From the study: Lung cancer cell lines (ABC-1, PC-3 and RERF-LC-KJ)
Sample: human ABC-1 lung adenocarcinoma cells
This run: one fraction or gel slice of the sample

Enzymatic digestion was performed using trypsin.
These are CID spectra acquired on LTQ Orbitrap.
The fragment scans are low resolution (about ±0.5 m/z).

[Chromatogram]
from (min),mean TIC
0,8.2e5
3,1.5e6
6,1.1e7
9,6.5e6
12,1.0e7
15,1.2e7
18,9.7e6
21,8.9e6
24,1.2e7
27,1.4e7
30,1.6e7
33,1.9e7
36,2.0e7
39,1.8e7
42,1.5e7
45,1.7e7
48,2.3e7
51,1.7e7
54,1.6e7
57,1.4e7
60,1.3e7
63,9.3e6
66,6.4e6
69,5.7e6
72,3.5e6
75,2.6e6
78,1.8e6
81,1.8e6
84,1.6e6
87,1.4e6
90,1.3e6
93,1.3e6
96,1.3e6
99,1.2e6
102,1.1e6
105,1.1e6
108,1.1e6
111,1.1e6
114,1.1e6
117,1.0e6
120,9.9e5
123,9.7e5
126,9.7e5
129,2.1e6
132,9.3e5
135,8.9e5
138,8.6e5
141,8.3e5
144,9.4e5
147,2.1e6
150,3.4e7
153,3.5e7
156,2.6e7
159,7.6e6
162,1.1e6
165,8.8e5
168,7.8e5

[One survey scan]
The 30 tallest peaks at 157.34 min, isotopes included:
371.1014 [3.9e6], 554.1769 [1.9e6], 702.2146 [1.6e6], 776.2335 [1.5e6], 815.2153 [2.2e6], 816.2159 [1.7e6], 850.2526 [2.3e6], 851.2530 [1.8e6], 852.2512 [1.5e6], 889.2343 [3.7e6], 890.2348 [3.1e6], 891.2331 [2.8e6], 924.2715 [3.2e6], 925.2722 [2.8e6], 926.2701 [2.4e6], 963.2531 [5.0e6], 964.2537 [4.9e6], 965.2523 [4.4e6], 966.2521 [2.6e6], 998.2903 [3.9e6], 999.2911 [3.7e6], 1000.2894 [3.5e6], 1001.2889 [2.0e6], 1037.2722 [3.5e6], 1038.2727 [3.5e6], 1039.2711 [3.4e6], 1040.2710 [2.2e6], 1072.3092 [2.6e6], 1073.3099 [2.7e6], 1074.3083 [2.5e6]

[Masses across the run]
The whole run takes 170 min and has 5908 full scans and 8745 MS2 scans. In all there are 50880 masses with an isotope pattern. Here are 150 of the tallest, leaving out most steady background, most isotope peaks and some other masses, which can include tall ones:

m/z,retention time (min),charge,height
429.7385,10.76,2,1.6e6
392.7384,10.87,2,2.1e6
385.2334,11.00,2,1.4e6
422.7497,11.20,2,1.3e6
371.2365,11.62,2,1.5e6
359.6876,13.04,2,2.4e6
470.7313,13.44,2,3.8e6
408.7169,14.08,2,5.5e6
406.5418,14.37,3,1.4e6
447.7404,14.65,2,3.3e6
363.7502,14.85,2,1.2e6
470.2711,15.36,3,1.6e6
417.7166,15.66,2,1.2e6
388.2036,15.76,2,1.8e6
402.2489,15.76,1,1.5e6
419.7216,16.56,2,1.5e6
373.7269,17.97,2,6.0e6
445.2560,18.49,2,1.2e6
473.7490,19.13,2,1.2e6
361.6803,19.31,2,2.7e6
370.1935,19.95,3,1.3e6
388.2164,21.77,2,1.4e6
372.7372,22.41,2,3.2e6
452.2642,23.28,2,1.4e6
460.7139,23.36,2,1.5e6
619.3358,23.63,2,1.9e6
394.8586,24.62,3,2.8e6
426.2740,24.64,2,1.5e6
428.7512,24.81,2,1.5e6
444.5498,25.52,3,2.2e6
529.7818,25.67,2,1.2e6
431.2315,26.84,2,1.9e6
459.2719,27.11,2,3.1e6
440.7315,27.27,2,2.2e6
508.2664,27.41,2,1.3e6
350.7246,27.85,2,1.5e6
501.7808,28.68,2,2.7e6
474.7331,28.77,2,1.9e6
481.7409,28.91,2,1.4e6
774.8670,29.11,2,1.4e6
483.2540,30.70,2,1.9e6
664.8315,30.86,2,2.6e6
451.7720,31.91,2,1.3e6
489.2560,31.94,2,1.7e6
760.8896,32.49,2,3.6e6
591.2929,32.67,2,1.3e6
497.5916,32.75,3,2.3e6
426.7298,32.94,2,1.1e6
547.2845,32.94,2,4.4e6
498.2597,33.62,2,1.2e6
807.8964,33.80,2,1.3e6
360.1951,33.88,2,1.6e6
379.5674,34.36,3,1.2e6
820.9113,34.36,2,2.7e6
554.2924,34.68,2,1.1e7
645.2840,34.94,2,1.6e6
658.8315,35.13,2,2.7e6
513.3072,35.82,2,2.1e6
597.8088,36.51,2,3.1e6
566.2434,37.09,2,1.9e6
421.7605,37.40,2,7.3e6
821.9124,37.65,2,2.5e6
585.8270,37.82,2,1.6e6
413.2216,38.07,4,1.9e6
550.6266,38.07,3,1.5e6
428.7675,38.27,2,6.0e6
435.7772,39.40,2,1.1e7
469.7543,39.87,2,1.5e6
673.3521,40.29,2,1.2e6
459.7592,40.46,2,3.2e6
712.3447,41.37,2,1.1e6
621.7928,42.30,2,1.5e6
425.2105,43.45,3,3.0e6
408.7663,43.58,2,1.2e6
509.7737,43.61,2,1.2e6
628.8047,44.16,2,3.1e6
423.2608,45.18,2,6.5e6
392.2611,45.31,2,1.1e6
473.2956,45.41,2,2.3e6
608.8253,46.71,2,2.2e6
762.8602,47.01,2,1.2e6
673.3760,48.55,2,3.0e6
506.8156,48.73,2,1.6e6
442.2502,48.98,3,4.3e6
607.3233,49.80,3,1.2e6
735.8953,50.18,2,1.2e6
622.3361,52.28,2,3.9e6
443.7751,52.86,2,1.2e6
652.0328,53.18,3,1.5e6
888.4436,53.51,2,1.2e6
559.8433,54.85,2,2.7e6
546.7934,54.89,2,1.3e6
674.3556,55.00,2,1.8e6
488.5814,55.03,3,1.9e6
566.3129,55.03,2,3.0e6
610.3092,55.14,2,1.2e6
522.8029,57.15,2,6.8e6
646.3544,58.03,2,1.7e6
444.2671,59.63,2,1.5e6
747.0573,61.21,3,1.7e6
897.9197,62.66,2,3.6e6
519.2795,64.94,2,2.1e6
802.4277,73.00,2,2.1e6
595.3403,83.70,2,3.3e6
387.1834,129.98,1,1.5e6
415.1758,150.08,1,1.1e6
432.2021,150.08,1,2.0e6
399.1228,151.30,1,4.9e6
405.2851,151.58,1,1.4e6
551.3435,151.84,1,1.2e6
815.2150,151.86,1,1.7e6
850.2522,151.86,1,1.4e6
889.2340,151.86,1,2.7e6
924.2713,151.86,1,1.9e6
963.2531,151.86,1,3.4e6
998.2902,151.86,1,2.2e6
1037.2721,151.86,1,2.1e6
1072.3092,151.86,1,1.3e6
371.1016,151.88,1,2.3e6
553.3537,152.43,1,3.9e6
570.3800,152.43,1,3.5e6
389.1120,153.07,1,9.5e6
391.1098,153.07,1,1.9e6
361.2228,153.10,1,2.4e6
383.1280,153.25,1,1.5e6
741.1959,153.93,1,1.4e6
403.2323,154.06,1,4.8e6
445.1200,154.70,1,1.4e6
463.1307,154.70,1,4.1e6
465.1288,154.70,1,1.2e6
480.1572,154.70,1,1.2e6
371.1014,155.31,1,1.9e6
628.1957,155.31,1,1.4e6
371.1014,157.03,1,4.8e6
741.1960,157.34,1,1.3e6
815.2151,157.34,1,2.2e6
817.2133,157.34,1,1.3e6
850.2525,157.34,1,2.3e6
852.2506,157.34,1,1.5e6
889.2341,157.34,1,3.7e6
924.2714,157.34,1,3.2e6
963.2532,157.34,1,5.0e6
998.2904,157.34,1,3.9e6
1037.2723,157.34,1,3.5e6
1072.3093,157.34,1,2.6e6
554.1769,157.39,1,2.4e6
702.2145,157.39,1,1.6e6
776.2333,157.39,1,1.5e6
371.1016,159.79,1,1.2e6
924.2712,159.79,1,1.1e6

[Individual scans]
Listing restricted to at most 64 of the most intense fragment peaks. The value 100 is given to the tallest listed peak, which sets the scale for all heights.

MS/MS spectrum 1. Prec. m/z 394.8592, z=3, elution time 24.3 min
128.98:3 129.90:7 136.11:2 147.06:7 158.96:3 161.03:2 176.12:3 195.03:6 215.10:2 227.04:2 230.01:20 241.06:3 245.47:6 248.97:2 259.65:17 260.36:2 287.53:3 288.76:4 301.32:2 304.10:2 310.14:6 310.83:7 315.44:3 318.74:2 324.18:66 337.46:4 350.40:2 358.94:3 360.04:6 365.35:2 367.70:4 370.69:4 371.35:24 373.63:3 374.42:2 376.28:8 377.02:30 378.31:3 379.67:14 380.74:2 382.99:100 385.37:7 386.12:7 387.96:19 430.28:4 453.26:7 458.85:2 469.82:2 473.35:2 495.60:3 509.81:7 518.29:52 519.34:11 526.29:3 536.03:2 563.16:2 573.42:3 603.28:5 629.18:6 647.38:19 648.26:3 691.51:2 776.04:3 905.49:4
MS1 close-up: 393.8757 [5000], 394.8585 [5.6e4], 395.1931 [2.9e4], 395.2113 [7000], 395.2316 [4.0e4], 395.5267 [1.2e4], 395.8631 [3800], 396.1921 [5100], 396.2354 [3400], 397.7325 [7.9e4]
Ranking:
1. EDKYEEEIK (near certain)
From: Tropomyosin alpha-4 chain (TPM4, P67936) (or a close relative)
Fragment annotation: y5²⁺ (324.18) | y4 (518.29) | y3-H2O (371.35) | y5 (647.38) | y4²⁺ or b4-H2O²⁺ (259.65) | y4 isotope (519.34) | y1 (147.06) | y5 isotope (648.26) | y7²⁺ (469.82) | imm(Y) (136.11)

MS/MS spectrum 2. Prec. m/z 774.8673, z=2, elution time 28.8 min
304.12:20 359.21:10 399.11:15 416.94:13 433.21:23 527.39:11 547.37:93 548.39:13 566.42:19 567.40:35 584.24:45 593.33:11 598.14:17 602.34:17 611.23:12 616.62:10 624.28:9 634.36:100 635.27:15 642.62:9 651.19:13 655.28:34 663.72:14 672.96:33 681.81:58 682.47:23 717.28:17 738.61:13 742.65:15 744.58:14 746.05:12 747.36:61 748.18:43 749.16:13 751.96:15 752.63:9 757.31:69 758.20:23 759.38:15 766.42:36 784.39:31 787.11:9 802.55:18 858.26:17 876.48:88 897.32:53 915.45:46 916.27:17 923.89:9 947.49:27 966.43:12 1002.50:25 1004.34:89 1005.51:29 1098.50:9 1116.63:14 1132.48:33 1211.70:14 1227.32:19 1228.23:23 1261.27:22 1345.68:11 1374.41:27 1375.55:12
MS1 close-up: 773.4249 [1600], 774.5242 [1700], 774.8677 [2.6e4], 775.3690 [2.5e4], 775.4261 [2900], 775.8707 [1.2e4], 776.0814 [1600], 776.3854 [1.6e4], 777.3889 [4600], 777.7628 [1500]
Ranking:
1. SVTEQGAELSNEER (near certain)
From: 14-3-3 protein zeta/delta (YWHAZ, P63104)
Fragment annotation: y5 (634.36) | y4 (547.37) | y9 (1004.34) | y7 (876.48) | y6 (747.36) | y12²⁺ (681.81) | b9 (915.45) | b6-H2O (584.24) | b7-H2O (655.28) | y10 (1132.48) | b8-H2O (784.39) | y9 isotope (1005.51) | y8 (947.49) | b10 (1002.50) | y3 (433.21) | y2 (304.12) | b8 (802.55) | b6 (602.34) | b9 isotope (916.27) | y5 isotope (635.27) | b4-H2O (399.11) | b11 (1116.63) | y4 isotope (548.39) | y12-NH3 (1345.68) | b5-H2O (527.39) | b11-H2O (1098.50)

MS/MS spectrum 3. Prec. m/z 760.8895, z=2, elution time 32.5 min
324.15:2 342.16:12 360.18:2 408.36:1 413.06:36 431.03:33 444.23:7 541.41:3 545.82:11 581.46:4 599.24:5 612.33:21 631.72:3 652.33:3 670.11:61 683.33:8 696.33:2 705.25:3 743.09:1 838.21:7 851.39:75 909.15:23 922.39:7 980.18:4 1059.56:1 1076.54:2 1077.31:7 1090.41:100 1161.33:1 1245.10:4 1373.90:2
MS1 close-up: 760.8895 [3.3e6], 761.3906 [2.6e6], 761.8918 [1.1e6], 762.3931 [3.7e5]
Ranking:
1. (ac)-SETAPAAPAAAPPAEK (near certain)
From: Histone H1.2 (H1-2, P16403)
Fragment annotation: y12 (1090.41) | y9 (851.39) | b7 (670.11) | b4-H2O (413.06) | b4 (431.03) | b10 (909.15) | y6 (612.33) | b3-H2O (342.16) | y12²⁺ (545.82) | y7 (683.33) | y10 (922.39) | b12 (1077.31) | y4 (444.23) | b9 (838.21) | b6 (599.24) | b11 (980.18) | y13²⁺ (581.46) | y5 (541.41) | y14²⁺ (631.72) | b7-H2O (652.33) | y15²⁺ (696.33)

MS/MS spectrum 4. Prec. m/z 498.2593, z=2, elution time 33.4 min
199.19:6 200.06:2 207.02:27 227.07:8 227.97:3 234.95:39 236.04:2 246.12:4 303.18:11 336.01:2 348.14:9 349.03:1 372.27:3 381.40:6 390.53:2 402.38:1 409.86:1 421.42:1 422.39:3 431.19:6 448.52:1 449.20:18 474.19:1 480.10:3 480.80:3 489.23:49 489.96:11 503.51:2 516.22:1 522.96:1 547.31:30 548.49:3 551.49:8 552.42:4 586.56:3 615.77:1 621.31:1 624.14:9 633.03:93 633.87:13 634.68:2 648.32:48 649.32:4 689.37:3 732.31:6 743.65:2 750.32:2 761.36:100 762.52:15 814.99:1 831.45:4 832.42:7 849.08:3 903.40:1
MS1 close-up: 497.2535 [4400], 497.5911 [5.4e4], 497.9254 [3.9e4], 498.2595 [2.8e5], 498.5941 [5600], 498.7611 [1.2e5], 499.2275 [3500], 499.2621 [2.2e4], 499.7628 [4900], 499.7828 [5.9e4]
Ranking:
1. YALTGDEVK (near certain)
From: Small ribosomal subunit protein eS4, X isoform (RPS4X, P62701) (or a close relative)
Fragment annotation: y7 (761.36) | parent-H2O²⁺ (489.23) | y6 (648.32) | b2 (234.95) | y5 (547.31) | a2 (207.02) | b4 (449.20) | y7 isotope (762.52) | b3 (348.14) | y8 (832.42) | b4-H2O (431.19) | y7²⁺ (381.40) | b7-H2O (732.31) | y6 isotope (649.32) | b8-H2O (831.45) | y2 (246.12) | y5 isotope (548.49) | b7 (750.32)

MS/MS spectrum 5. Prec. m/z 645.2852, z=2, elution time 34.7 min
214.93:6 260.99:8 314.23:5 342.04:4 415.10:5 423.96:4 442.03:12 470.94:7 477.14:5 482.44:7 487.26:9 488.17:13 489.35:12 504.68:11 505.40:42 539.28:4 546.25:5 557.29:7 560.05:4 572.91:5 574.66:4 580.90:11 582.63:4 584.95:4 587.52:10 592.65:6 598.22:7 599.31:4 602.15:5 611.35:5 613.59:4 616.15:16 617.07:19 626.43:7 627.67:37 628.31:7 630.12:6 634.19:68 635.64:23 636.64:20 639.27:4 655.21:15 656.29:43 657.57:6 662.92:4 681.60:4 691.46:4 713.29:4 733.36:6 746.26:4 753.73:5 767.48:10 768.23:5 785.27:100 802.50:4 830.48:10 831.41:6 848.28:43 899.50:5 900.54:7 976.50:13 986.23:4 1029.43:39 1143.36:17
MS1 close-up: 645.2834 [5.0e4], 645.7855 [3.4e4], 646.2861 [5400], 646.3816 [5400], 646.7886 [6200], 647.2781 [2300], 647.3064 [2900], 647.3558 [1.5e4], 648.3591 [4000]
Ranking:
1. EALQDVEDENQ (near certain)
From: 14-3-3 protein epsilon (YWHAE, P62258)
Fragment annotation: b7 (785.27) | y5 (634.19) | y7 (848.28) | b6 (656.29) | y4 (505.40) | b9 (1029.43) | y5-NH3 (617.07) | b10 (1143.36) | y5-H2O (616.15) | y8 (976.50) | y4-NH3 (488.17) | b4 (442.03) | b7-H2O (767.48) | y4-H2O (487.26) | y2 (260.99) | b5 (557.29) | a6 (628.31) | b8 (900.54) | y6 (733.36) | b3 (314.23) | b7-NH3 (768.23) | b5-H2O (539.28) | b6-NH3 (639.27)

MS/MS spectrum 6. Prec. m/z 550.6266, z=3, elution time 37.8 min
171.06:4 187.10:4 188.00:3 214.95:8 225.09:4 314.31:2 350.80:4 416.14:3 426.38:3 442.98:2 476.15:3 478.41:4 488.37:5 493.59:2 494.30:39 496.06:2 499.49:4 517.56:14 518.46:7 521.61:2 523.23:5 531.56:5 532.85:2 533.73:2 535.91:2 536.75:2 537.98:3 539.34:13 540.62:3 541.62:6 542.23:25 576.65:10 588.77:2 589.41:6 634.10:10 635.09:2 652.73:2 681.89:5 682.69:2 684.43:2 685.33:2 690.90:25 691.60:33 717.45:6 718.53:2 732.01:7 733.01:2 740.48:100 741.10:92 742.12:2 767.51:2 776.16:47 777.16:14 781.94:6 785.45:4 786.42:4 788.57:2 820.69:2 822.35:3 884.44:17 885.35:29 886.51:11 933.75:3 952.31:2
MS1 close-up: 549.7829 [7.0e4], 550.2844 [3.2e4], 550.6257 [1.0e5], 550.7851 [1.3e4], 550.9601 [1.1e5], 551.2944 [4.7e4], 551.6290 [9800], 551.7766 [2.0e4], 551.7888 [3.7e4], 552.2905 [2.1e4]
Ranking:
1. VAVNDAHLLQYNHR (near certain)
From: Galectin-3 (LGALS3, P17931)
Fragment annotation: y12²⁺ (740.48) | y13²⁺ (776.16) | y12³⁺ (494.30) | y11²⁺ (690.90) | a6 (542.23) | y13³⁺ (517.56) | y9²⁺ (576.65) | y10²⁺ (634.10) | y4 (589.41) | y5 (717.45) | b2 (171.06) | y3 (426.38) | y5 isotope (718.53)

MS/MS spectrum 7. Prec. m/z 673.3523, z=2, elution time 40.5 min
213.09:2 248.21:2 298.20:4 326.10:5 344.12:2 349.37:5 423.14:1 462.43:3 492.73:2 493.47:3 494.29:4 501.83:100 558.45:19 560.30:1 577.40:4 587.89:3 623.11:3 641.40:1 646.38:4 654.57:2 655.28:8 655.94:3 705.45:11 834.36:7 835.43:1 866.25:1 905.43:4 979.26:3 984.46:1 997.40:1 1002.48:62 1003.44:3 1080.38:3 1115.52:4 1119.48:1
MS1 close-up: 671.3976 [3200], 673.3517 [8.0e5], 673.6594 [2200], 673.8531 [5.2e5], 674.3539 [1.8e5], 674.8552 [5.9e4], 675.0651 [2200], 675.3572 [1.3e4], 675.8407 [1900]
Ranking:
1. ETLPAEQDLTTK (near certain)
From: Proteasome subunit alpha type-1 (PSMA1, P25786)
Fragment annotation: y9²⁺ (501.83) | y9 (1002.48) | y10²⁺ (558.45) | y6 (705.45) | y7 (834.36) | b3-H2O (326.10) | y3 (349.37) | y8 (905.43) | y5 (577.40) | y10 (1115.52) | b5-H2O (494.29) | y9 isotope (1003.44) | b10-H2O (1080.38) | b9-H2O (979.26) | b6-H2O (623.11) | y4 (462.43) | b2-H2O (213.09) | y9-H2O²⁺ (492.73) | b3 (344.12) | y2 (248.21) | b9 (997.40) | y9-H2O (984.46) | y7 isotope (835.43)

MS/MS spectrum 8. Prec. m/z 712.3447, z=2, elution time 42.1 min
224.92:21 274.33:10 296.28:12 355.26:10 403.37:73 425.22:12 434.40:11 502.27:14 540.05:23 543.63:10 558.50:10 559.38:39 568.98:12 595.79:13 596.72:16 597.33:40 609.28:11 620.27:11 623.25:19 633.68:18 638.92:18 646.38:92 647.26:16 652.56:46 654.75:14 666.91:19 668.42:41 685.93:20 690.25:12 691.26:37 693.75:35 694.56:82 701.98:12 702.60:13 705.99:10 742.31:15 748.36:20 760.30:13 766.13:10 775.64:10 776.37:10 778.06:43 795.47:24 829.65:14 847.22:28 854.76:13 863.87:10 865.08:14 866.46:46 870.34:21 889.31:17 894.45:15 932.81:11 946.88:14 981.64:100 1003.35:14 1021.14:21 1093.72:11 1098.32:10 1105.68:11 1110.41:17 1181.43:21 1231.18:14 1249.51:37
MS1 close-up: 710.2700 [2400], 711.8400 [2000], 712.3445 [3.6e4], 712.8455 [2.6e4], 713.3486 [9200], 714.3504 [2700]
Ranking:
1. ELAEDGYSGVEVR (near certain)
From: Small ribosomal subunit protein uS3 (RPS3, P23396)
Fragment annotation: y9 (981.64) | y6 (646.38) | y3 (403.37) | y8 (866.46) | b6-H2O (597.33) | y5 (559.38) | b12 (1249.51) | b8-H2O (847.22) | y11 (1181.43) | y10 (1110.41) | y6 isotope (647.26) | y4 (502.27) | b10-H2O (1003.35) | b7-H2O (760.30) | b4-H2O (425.22) | b3-H2O (296.28) | b5 (558.50) | y2 (274.33)

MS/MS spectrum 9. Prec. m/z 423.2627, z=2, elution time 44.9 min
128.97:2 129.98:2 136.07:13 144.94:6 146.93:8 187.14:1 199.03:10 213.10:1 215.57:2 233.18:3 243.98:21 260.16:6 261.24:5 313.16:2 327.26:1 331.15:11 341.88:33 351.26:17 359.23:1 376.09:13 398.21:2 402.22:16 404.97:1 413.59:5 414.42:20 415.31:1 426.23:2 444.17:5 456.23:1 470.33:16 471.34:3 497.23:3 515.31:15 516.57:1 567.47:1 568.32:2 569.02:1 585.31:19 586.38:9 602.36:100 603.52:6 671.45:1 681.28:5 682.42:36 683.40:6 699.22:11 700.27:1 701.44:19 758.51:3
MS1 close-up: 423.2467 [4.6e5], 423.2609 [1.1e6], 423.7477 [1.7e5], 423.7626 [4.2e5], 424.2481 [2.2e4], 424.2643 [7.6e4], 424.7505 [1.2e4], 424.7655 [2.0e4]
Ranking:
1. SGVSLAALK (near certain)
From: Histone H1.4 (H1-4, P10412) (or a close relative)
Fragment annotation: y6 (602.36) | b3 (243.98) | parent-H2O²⁺ (414.42) | y6-NH3 (585.31) | y7 (701.44) | y7²⁺ (351.26) | y4 (402.22) | y5 (515.31) | y3 or b4 (331.15) | b8 (699.22) | y6-NH3 isotope (586.38) | y1 (146.93) | y2 (260.16) | y6 isotope (603.52) | b2 (144.94) | b8-H2O (681.28) | b5 (444.17) | b6-H2O (497.23) | y8 (758.51) | b7-H2O (568.32) | b8 isotope (700.27)

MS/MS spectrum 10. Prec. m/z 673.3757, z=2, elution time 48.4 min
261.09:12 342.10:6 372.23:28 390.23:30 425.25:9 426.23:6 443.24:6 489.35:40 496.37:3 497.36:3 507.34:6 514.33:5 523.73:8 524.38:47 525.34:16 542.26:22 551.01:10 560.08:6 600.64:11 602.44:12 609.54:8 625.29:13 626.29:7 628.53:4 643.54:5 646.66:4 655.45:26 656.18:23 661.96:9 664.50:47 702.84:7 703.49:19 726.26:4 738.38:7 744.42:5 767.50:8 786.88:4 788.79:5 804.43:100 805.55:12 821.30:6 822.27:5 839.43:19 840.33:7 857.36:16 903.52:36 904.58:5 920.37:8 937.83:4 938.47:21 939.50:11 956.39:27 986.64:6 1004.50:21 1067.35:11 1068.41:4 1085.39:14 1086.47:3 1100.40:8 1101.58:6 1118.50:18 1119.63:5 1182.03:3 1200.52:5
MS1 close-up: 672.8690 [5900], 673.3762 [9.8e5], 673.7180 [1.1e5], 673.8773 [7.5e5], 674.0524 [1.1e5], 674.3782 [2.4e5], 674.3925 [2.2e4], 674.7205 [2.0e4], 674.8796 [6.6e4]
Ranking:
1. AGVNTVTTLVENK (near certain)
From: Large ribosomal subunit protein eL8 (RPL7A, P62424)
Fragment annotation: y7 (804.43) | parent-H2O²⁺ (664.50) | b6-H2O (524.38) | y4 (489.35) | y8 (903.52) | y3 (390.23) | y3-H2O (372.23) | b10 (956.39) | b6 (542.26) | b10-H2O (938.47) | y9 (1004.50) | y6 (703.49) | b9-H2O (839.43) | y10 (1118.50) | b9 (857.36) | b6-H2O isotope (525.34) | b11 (1085.39) | b7-H2O (625.29) | y7 isotope (805.55) | y2 (261.09) | y5 (602.44) | y10-H2O²⁺ (551.01) | b5-H2O (425.25) | y11²⁺ (609.54) | b5 (443.24) | b4 (342.10) | y9-H2O (986.64) | y10 isotope (1119.63) | b8 (744.42) | y11-NH3 (1200.52) | y8 isotope (904.58) | a6 (514.33) | b8-H2O (726.26) | b11 isotope (1086.47)

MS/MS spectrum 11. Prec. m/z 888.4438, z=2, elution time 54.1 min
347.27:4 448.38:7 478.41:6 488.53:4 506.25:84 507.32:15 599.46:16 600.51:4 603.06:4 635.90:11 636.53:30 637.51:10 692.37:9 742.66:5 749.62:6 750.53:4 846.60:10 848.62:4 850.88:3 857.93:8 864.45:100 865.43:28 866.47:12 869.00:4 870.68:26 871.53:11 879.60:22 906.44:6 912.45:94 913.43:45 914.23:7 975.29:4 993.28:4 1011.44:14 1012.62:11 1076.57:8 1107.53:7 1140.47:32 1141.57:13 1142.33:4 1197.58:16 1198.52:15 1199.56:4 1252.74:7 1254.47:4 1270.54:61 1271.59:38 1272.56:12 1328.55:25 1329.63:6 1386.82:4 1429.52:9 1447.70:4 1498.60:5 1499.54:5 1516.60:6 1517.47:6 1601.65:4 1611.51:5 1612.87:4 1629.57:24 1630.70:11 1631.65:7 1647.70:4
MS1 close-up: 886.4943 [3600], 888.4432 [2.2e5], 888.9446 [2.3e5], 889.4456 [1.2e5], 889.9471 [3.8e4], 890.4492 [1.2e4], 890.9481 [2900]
Ranking:
1. (ac)-SYGRPPPDVEGMTSLK (near certain)
From: Serine/arginine-rich splicing factor 2 (SRSF2, Q01130)
Fragment annotation: y8 (864.45) | b8 (912.45) | b4 (506.25) | y12 (1270.54) | b8 isotope (913.43) | y12 isotope (1271.59) | b10 (1140.47) | y6 (636.53) | y8 isotope (865.43) | b12 (1328.55) | b15 (1629.57) | parent-H2O²⁺ (879.60) | b11²⁺ (599.46) | b11 (1197.58) | b4 isotope (507.32) | b11 isotope (1198.52) | b9 (1011.44) | b10 isotope (1141.57) | y12²⁺ (635.90) | b15 isotope (1630.70) | b9 isotope (1012.62) | y6 isotope (637.51) | b13 (1429.52) | y10 (1076.57) | y12-H2O (1252.74) | y4 (448.38) | b14 isotope (1517.47) | b14 (1516.60) | b12 isotope (1329.63) | b14-NH3 (1499.54) | b14-H2O (1498.60) | y3 (347.27) | a15 (1601.65) | b5 (603.06) | b15-NH3 (1612.87)

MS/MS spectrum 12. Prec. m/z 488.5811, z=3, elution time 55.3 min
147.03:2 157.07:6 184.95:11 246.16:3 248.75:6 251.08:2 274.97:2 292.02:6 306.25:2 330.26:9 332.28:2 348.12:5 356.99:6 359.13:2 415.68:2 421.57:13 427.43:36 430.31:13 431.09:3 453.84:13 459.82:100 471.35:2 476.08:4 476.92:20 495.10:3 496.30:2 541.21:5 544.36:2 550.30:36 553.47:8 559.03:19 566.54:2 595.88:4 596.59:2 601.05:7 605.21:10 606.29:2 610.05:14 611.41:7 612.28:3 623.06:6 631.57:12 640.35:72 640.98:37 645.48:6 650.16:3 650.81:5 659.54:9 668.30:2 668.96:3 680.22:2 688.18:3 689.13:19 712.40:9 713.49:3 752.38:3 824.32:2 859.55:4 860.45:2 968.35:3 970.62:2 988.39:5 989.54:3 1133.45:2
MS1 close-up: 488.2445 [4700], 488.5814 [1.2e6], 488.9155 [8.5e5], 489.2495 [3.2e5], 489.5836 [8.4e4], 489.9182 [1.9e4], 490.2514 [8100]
Ranking:
1. SPYQEFTDHLVK (near certain)
From: Small ribosomal subunit protein uS5 (RPS2, P15880)
Fragment annotation: y11³⁺ (459.82) | y10²⁺ (640.35) | b7²⁺ or y10³⁺ (427.43) | y9²⁺ (559.03) | y11²⁺ (689.13) | b10²⁺ (610.05) | y7²⁺ (430.31) | y10-H2O²⁺ (631.57) | b2 (184.95) | b5 (605.21) | y6 (712.40) | b11²⁺ (659.54) | y8³⁺ or b3-H2O (330.26) | b9²⁺ (553.47) | y5 (611.41) | a2 (157.07) | y4²⁺ (248.75) | y6²⁺ (356.99) | b3 (348.12) | y8 (988.39) | y7 (859.55) | y6 isotope (713.49) | y5 isotope (612.28) | y8 isotope (989.54) | b6 (752.38) | b8 (968.35) | y2 (246.16) | b5 isotope (606.29) | y3 (359.13) | y1 (147.03) | y7 isotope (860.45)

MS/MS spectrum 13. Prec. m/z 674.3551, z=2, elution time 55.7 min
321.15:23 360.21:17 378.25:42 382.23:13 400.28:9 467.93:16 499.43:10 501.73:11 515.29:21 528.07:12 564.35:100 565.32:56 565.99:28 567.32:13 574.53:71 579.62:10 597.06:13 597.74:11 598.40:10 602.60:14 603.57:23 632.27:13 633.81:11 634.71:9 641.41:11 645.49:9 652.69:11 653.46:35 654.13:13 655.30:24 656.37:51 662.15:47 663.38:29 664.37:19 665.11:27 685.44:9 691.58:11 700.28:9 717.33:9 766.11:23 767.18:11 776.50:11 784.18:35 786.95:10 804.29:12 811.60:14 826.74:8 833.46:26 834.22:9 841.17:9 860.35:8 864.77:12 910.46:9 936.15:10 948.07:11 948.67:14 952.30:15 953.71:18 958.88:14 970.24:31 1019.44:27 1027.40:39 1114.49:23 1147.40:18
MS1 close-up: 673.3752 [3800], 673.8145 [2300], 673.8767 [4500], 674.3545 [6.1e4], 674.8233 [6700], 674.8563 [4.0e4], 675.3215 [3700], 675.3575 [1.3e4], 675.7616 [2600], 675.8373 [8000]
Ranking:
1. SIQADGLVWGSSK (near certain)
From: Elongation factor 1-beta (EEF1B2, P24534)
Fragment annotation: y5 (564.35) | y11²⁺ (574.53) | y4 (378.25) | b10 (1027.40) | b8 (784.18) | b9 (970.24) | y10 (1019.44) | y8 (833.46) | b11 (1114.49) | y3 (321.15) | b5 (515.29) | y11 (1147.40) | b4-H2O (382.23) | y7 (776.50) | b7 (685.44) | b4 (400.28)

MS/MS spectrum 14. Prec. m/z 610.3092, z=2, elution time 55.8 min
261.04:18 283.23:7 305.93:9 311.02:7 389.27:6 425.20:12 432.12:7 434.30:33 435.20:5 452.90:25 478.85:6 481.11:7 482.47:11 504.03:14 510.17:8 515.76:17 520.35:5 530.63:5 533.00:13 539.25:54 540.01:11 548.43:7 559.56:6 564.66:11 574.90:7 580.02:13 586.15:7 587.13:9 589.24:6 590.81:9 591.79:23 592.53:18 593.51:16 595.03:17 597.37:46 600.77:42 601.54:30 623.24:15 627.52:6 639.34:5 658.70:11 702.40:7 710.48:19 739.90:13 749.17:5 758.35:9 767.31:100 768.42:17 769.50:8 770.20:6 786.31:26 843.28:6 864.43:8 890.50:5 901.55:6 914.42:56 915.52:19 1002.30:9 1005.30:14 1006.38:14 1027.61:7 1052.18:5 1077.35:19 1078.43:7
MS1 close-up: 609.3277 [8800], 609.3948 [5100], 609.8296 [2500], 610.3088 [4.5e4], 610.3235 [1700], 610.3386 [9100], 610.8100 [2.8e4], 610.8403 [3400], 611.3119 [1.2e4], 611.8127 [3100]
Ranking:
1. AAYFGIYDTAK (near certain)
From: ADP/ATP translocase 2 (SLC25A5, P05141)
Fragment annotation: y7 (767.31) | y8 (914.42) | y9²⁺ (539.25) | y5 (597.37) | y4 (434.30) | b7 (786.31) | y6 (710.48) | y9 (1077.35) | y8 isotope (915.52) | y7 isotope (768.42) | b6 (623.24) | a4 (425.20) | b3 (305.93) | b9 (1002.30) | b5 (510.17) | y10²⁺ (574.90) | y9 isotope (1078.43)

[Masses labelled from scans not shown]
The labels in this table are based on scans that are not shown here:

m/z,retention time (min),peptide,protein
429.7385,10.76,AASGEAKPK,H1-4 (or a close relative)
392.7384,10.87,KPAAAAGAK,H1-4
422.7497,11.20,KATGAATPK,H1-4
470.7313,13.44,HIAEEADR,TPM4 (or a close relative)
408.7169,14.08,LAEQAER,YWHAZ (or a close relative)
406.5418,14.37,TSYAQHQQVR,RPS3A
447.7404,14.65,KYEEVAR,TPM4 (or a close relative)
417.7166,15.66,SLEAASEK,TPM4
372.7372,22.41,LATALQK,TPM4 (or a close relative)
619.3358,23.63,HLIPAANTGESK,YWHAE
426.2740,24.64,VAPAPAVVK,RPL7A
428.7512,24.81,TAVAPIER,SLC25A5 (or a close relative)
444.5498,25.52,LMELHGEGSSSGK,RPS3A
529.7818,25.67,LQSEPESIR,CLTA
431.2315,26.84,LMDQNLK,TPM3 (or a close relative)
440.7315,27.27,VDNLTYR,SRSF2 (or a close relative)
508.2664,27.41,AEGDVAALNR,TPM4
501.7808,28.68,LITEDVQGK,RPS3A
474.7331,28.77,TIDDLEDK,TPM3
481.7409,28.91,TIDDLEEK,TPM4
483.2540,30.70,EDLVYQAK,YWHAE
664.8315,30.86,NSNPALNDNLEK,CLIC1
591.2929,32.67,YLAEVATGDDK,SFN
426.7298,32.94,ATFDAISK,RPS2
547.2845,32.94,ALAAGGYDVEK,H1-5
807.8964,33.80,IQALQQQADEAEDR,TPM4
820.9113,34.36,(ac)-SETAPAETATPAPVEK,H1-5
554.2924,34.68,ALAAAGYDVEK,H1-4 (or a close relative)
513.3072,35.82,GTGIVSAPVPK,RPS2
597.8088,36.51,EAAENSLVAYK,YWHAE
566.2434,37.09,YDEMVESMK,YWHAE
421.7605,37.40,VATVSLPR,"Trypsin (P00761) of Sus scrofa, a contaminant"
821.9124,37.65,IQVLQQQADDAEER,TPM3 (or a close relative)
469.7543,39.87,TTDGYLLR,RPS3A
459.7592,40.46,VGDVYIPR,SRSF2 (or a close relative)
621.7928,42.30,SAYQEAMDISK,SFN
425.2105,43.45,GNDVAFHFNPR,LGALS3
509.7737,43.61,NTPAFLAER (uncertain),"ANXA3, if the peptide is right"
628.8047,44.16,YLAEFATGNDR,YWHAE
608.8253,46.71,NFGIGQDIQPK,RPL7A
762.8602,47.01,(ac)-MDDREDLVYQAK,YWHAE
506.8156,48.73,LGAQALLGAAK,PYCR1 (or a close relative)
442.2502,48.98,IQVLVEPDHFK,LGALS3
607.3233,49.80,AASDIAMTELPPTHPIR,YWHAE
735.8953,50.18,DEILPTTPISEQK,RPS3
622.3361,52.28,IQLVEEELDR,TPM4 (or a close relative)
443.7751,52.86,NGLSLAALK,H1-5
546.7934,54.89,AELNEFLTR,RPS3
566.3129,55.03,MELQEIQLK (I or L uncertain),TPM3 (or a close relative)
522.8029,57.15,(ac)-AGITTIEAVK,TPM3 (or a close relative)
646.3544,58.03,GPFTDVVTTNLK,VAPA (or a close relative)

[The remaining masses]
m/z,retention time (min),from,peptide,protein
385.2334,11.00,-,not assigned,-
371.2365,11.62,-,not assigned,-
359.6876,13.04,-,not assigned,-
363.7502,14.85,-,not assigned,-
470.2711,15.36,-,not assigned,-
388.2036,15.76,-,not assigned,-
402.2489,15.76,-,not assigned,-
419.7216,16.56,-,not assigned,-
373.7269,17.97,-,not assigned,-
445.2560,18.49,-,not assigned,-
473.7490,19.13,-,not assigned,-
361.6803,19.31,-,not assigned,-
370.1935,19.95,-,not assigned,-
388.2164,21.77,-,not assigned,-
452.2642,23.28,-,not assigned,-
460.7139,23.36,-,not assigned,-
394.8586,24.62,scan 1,EDKYEEEIK,TPM4 (or a close relative)
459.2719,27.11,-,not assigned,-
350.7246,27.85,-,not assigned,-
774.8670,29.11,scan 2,SVTEQGAELSNEER,YWHAZ
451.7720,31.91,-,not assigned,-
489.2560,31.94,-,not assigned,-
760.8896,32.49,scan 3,(ac)-SETAPAAPAAAPPAEK,H1-2
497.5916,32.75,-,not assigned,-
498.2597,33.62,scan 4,YALTGDEVK,RPS4X (or a close relative)
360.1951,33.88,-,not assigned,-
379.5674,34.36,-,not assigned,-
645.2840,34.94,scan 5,EALQDVEDENQ,YWHAE
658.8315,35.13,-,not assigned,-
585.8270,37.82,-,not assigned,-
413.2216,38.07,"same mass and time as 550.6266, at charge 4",VAVNDAHLLQYNHR,LGALS3
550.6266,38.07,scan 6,VAVNDAHLLQYNHR,LGALS3
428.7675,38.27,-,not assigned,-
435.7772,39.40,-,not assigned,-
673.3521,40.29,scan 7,ETLPAEQDLTTK,PSMA1
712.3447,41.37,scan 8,ELAEDGYSGVEVR,RPS3
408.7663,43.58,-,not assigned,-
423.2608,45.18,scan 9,SGVSLAALK,H1-4 (or a close relative)
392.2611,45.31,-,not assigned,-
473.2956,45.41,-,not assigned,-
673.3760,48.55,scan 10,AGVNTVTTLVENK,RPL7A
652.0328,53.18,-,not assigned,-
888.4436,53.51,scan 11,(ac)-SYGRPPPDVEGMTSLK,SRSF2
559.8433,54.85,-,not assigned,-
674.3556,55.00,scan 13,SIQADGLVWGSSK,EEF1B2
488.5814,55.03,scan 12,SPYQEFTDHLVK,RPS2
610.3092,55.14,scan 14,AAYFGIYDTAK,SLC25A5
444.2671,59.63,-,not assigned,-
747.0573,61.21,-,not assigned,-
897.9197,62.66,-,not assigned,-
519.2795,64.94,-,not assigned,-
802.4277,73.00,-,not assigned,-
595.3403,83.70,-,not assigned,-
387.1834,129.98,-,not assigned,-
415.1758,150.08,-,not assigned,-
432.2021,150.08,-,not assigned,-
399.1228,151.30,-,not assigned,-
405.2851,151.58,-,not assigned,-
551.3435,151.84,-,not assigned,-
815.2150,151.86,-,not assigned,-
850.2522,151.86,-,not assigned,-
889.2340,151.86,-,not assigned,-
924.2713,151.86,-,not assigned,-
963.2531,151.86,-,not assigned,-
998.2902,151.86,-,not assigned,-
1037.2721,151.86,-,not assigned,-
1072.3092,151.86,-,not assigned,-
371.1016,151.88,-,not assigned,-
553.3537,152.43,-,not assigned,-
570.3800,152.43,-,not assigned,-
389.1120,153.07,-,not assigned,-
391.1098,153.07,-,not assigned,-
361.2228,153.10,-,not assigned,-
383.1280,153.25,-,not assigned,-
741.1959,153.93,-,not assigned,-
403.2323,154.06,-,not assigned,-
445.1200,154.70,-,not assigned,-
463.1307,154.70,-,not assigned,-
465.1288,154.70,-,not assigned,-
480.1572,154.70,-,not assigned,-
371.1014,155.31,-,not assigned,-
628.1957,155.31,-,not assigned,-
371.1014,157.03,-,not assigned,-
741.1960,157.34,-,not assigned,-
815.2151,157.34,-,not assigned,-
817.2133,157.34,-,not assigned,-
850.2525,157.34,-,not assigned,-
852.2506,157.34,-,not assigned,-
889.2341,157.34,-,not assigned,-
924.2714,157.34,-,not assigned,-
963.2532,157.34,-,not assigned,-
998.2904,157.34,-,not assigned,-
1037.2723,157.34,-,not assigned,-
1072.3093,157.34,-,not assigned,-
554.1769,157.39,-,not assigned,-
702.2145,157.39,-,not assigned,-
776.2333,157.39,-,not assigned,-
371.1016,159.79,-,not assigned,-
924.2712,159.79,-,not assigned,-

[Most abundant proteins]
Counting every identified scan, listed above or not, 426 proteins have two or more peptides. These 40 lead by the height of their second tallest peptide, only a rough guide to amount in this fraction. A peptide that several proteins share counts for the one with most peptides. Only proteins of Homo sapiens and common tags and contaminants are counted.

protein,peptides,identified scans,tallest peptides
"Histone H1.4 (H1-4, P10412)",11,35,1.1e7 7.1e6 6.5e6
"14-3-3 protein zeta/delta (YWHAZ, P63104)",13,24,7.0e6 5.5e6 1.5e6
"Tropomyosin alpha-4 chain (TPM4, P67936)",17,37,3.9e6 3.8e6 3.3e6
"Histone H1.5 (H1-5, P16401)",6,15,4.4e6 3.8e6 2.7e6
"14-3-3 protein epsilon (YWHAE, P62258)",14,71,3.1e6 3.1e6 1.9e6
"Isoform 2 of Tropomyosin alpha-3 chain (TPM3, P06753-2)",11,30,6.8e6 3.0e6 2.5e6
"Galectin-3 (LGALS3, P17931)",13,28,4.3e6 3.0e6 1.5e6
"Histone H1.2 (H1-2, P16403)",3,8,3.6e6 2.6e6 3.4e5
"Small ribosomal subunit protein eS1 (RPS3A, P61247)",15,28,2.7e6 2.2e6 1.5e6
"Serine/arginine-rich splicing factor 2 (SRSF2, Q01130)",8,26,3.2e6 2.2e6 1.2e6
"Large ribosomal subunit protein eL8 (RPL7A, P62424)",9,16,3.0e6 2.2e6 1.5e6
"Small ribosomal subunit protein uS5 (RPS2, P15880)",10,20,2.1e6 1.9e6 1.1e6
"Chloride intracellular channel protein 1 (CLIC1, O00299)",9,15,2.6e6 1.4e6 1.1e6
"Trypsin (P00761, Sus scrofa), a common contaminant",8,18,7.3e6 1.3e6 7.4e5
"14-3-3 protein sigma (SFN, P31947)",11,17,1.5e6 1.3e6 1.1e6
"Small ribosomal subunit protein uS3 (RPS3, P23396)",17,31,1.3e6 1.2e6 1.1e6
"Proteasome subunit alpha type-1 (PSMA1, P25786)",12,26,1.7e6 1.2e6 8.6e5
"ADP/ATP translocase 2 (SLC25A5, P05141)",12,17,1.5e6 1.2e6 8.8e5
"Elongation factor 1-beta (EEF1B2, P24534)",4,11,1.8e6 1.2e6 1.3e5
"Small ribosomal subunit protein eS4, X isoform (RPS4X, P62701)",9,13,1.2e6 1.1e6 1.0e6
"Clathrin light chain A (CLTA, P09496)",6,8,1.2e6 9.9e5 4.1e5
"Vesicle-associated membrane protein-associated protein A (VAPA, Q9P0L0)",9,18,1.7e6 8.5e5 5.0e5
"Actin, cytoplasmic 2 (ACTG1, P63261) (or a close relative)",16,21,1.5e6 8.3e5 5.5e5
"Pyrroline-5-carboxylate reductase 1, mitochondrial (PYCR1, P32322)",16,30,1.6e6 8.1e5 5.9e5
"THO complex subunit 4 (ALYREF, Q86V81)",10,21,2.5e6 8.1e5 6.7e5
"Heterogeneous nuclear ribonucleoproteins A2/B1 (HNRNPA2B1, P22626)",15,23,9.7e5 7.7e5 7.3e5
"Inorganic pyrophosphatase (PPA1, Q15181)",16,22,9.6e5 7.0e5 6.9e5
"Annexin A4 (ANXA4, P09525)",15,25,9.1e5 6.8e5 6.8e5
"Proteasome activator complex subunit 1 (PSME1, Q06323)",9,11,7.6e5 6.8e5 4.2e5
"Clathrin light chain B (CLTB, P09497)",5,5,7.9e5 6.8e5 3.7e5
"Annexin A3 (ANXA3, P12429)",12,16,1.2e6 6.7e5 5.9e5
"Proteasome activator complex subunit 2 (PSME2, Q9UL46)",11,17,7.9e5 6.5e5 6.0e5
"Peptidyl-prolyl cis-trans isomerase FKBP3 (FKBP3, Q00688)",8,13,6.6e5 6.5e5 5.7e5
"Annexin A5 (ANXA5, P08758)",9,12,8.6e5 6.5e5 5.3e5
"SAP domain-containing ribonucleoprotein (SARNP, P82979)",4,5,7.4e5 6.0e5 5.7e5
"Non-selective voltage-gated ion channel VDAC2 (VDAC2, P45880)",9,10,8.5e5 5.9e5 4.6e5
"NADH-cytochrome b5 reductase 3 (CYB5R3, P00387)",10,15,7.2e5 5.8e5 2.4e5
"Thioredoxin-related transmembrane protein 1 (TMX1, Q9H3N1)",8,12,7.8e5 5.8e5 4.7e5
"Complement component 1 Q subcomponent-binding protein, mitochondrial (C1QBP, Q07021)",6,12,6.4e5 5.8e5 2.1e5
"Non-selective voltage-gated ion channel VDAC1 (VDAC1, P21796)",10,14,7.4e5 5.7e5 5.4e5